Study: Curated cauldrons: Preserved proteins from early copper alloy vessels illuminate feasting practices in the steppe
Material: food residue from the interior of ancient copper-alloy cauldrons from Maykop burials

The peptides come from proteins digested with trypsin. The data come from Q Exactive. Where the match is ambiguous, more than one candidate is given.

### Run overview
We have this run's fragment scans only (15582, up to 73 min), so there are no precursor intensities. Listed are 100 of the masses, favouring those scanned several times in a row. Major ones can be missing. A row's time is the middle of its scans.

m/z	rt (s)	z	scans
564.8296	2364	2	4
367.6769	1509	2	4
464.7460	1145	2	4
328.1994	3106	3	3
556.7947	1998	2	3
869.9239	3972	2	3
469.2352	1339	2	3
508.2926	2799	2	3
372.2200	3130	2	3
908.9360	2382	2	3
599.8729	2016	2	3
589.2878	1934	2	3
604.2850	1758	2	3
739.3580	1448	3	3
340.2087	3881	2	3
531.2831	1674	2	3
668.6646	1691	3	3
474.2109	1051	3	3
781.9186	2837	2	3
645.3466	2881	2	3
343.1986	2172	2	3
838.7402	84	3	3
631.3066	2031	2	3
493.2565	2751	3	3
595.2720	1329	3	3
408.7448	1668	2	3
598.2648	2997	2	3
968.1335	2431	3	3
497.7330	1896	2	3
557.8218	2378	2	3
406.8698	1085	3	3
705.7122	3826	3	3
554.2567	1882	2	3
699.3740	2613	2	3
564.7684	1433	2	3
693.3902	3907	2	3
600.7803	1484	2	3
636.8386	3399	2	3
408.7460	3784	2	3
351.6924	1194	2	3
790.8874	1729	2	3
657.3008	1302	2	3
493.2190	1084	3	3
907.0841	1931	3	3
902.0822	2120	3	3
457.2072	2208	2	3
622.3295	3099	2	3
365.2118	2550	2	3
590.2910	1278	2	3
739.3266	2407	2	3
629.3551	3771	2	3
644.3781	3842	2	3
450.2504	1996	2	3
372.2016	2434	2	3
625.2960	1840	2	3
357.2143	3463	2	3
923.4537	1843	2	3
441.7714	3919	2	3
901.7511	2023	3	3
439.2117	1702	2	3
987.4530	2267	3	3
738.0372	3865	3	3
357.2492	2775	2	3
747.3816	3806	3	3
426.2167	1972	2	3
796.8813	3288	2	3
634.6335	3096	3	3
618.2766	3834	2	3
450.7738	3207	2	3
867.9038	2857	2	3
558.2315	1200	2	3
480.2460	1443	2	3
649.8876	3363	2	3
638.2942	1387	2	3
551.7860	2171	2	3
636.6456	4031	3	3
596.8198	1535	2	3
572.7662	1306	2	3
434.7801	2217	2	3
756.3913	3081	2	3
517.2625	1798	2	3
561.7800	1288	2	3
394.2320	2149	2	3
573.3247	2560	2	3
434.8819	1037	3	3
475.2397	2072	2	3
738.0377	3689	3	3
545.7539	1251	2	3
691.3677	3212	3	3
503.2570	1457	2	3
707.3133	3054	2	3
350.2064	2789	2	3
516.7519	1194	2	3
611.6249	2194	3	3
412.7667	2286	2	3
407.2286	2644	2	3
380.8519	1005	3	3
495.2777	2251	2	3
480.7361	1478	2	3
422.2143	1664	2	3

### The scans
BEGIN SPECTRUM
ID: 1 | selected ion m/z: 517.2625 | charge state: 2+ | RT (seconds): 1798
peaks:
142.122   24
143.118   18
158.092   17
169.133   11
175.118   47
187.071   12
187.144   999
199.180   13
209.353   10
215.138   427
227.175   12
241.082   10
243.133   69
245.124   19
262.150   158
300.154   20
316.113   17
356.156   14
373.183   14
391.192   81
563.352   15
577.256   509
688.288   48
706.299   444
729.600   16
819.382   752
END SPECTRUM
Identified fragments:
158.092,y(1)-NH3
175.118,y(1)
187.071,int. EG
187.144,a(2)
199.180,int. LL-CO
215.138,b(2)
227.175,int. LL
243.133,int. LE
245.124,y(2)-NH3
262.150,y(2)
300.154,int. LEG
316.113,int. EGE
373.183,y(3)-H2O
391.192,y(3)
577.256,y(5)
688.288,y(6)-H2O
706.299,y(6)
819.382,y(7)
Ranking:
1. TLLEGEESR 0.99

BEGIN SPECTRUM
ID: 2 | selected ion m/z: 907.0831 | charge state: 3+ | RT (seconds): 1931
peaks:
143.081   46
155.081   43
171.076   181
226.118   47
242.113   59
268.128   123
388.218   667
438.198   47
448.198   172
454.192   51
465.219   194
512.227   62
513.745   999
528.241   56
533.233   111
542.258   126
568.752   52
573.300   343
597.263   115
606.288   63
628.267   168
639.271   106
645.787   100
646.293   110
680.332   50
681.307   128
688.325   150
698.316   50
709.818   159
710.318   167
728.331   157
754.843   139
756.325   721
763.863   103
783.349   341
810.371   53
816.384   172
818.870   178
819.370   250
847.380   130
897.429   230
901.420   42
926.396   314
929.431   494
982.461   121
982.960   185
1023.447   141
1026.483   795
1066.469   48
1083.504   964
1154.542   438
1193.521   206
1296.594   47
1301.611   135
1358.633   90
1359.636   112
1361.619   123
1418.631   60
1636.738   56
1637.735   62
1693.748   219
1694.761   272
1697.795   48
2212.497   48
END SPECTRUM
Identified fragments:
143.081,int. P(+15.99)G-CO
155.081,int. GP
171.076,int. P(+15.99)G
226.118,int. GPA
242.113,b(3)
268.128,int. P(+15.99)GP
388.218,y(4)
438.198,int. P(+15.99)GPP(+15.99)G
454.192,int. PP(+15.99)GAD
465.219,y(10) 2+
512.227,b(11) 2+
513.745,y(11) 2+
542.258,y(12) 2+
568.752,b(12) 2+
573.300,y(6)
597.263,b(13) 2+
628.267,int. P(+15.99)GDRGE
645.787,b(14) 2+
646.293,b(14) 2+ isotope
681.307,b(15) 2+
688.325,y(7)
709.818,b(16) 2+
710.318,b(16) 2+ isotope
728.331,a(8)
756.325,b(8)
763.863,y(17) 2+
783.349,b(17) 2+
816.384,y(9)
818.870,b(18) 2+
819.370,b(18) 2+ isotope
847.380,b(19) 2+
897.429,y(20) 2+
926.396,b(10)
929.431,y(10)
982.461,y(22) 2+
982.960,y(22) 2+ isotope
1023.447,b(11)
1026.483,y(11)
1083.504,y(12)
1154.542,y(13)
1193.521,b(13)
1301.611,y(14)
1358.633,y(15)
1359.636,y(15) isotope
1361.619,b(15)
1418.631,b(16)
1636.738,b(18)
1637.735,b(18) isotope
1693.748,b(19)
1694.761,b(19) isotope
Ranking:
1. GAP(+15.99)GDRGEP(+15.99)GPP(+15.99)GPAGFAGPP(+15.99)GADGQP(+15.99)GAK 0.65

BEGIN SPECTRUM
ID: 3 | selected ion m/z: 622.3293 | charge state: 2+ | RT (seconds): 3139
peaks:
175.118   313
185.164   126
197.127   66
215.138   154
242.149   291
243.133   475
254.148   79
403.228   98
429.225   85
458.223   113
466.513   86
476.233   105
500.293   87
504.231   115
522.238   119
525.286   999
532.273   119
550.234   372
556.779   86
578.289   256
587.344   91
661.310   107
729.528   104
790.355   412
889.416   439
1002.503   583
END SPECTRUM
Identified fragments:
175.118,y(1)
215.138,int. EL-CO
242.149,b(2)
243.133,int. EL
403.228,y(3)
532.273,y(4)
556.779,y(9)-H2O 2+
661.310,y(5)
790.355,y(6)
889.416,y(7)
1002.503,y(8)
Ranking:
1. IQLVEEELDR 0.99

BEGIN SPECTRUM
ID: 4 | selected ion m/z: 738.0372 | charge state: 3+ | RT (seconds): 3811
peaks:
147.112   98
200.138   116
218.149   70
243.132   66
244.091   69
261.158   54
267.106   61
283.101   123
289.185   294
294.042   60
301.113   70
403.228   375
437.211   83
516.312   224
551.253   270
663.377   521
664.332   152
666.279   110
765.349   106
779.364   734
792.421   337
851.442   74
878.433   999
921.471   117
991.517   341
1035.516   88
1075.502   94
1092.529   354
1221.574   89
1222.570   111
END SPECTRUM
Identified fragments:
147.112,y(1)
200.138,y(2)-H2O
218.149,y(2)
243.132,int. LE
244.091,int. NE
261.158,int. FI
267.106,int. EH
283.101,int. EGN-H2O
289.185,y(3)
301.113,int. EGN
403.228,y(4)
437.211,b(4)
516.312,y(5)
551.253,b(5)
663.377,y(6)
664.332,b(6)
779.364,b(7)
792.421,y(7)
878.433,b(8)
921.471,y(8)
991.517,b(9)
1035.516,y(9)
1075.502,y(10)-NH3
1092.529,y(10)
1221.574,y(11)
1222.570,y(11) isotope
Ranking:
1. LGEHNIDVLEGNEQ(+0.98)FINAAK 0.98

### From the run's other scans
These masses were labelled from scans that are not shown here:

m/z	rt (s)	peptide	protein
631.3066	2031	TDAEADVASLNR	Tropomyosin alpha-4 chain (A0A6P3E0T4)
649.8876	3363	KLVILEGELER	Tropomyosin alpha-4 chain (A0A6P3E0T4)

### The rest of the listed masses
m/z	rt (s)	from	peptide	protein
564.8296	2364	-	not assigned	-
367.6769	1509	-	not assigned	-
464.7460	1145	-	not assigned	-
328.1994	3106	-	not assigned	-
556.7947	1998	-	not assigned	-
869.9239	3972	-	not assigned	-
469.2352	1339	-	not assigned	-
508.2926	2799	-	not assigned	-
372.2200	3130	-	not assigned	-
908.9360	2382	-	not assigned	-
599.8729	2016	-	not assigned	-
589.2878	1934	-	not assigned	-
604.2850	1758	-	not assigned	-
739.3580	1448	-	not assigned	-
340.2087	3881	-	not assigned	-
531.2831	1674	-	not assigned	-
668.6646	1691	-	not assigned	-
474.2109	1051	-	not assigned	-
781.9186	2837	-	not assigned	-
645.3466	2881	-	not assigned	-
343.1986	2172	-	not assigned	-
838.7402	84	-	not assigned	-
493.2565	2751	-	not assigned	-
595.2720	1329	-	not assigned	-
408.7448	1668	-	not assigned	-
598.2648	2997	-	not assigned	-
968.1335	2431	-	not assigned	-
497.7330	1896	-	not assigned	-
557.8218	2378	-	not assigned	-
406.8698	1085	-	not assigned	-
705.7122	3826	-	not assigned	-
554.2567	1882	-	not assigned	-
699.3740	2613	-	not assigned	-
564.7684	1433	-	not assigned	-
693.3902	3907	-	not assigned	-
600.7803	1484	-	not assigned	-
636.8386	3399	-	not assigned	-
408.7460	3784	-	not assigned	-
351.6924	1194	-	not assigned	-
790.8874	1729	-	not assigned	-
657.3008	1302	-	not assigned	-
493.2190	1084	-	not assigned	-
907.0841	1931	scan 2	GAP(+15.99)GDRGEP(+15.99)GPP(+15.99)GPAGFAGPP(+15.99)GADGQP(+15.99)GAK (uncertain)	Collagen alpha-1(I) chain (A0A835ZZ30), if the peptide is right
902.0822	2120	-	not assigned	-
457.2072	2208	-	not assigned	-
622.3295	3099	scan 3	IQLVEEELDR	Tropomyosin alpha-4 chain (A0A6P3E0T4)
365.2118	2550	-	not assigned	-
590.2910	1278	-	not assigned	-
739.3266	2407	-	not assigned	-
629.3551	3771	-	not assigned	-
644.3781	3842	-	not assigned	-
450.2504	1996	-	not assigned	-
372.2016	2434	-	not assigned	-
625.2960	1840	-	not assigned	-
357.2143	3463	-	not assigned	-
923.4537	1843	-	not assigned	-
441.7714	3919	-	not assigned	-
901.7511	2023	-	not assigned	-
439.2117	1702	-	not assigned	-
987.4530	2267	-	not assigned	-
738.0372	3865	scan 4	LGEHNIDVLEGNEQ(+0.98)FINAAK	Trypsin (P00761) of Sus scrofa, a contaminant
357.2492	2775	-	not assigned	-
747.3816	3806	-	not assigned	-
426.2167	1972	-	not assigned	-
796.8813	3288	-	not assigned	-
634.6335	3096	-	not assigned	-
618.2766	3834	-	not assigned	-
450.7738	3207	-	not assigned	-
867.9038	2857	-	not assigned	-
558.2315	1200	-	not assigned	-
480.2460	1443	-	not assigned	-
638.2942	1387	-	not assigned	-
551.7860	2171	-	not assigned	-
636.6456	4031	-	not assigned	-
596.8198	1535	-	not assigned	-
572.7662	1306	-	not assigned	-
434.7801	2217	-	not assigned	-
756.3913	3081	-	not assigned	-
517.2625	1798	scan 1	TLLEGEESR	KRT1 of Homo sapiens (or a close relative), a contaminant
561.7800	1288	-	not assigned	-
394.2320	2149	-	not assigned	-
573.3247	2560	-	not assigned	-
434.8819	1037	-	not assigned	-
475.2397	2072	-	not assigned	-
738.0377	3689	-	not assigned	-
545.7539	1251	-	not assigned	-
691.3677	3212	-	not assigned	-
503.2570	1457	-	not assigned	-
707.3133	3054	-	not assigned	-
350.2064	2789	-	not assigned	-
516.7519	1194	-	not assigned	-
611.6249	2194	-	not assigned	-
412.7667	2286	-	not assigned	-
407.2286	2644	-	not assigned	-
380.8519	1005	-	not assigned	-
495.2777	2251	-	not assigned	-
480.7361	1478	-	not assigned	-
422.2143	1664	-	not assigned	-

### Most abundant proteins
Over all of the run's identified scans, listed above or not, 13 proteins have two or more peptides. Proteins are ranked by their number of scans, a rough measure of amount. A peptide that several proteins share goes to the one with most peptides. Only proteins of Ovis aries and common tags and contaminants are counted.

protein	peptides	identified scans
Trypsin (P00761, Sus scrofa), a common contaminant	8	56
Tropomyosin alpha-4 chain (JEQ12_009056, A0A6P3E0T4)	25	44
Collagen alpha-1(I) chain (JEQ12_002924, A0A835ZZ30)	11	14
Keratin, type II cytoskeletal 1 (KRT1, P04264, Homo sapiens), a common contaminant	9	14
Albumin (ALB, P02769, Bos taurus), a common contaminant	4	11
Keratin, type I cytoskeletal 9 (KRT9, P35527, Homo sapiens), a common contaminant	6	9
Keratin, type I cytoskeletal 10 (KRT10, P13645, Homo sapiens), a common contaminant	6	6
Keratin, type II cytoskeletal 5 (KRT5, P13647, Homo sapiens), a common contaminant	5	5
Collagen type I alpha 2 chain (COL1A2, A0AC11C1N4)	4	5
Keratin, type II cytoskeletal 6A (KRT6A, P02538, Homo sapiens), a common contaminant	2	2
Keratin, type I cytoskeletal 14 (KRT14, P02533, Homo sapiens), a common contaminant	2	2
Keratin, type I cytoskeletal 16 (KRT16, P08779, Homo sapiens), a common contaminant	2	2
Uncharacterized protein (MYH1, A0AC11C1S8)	2	2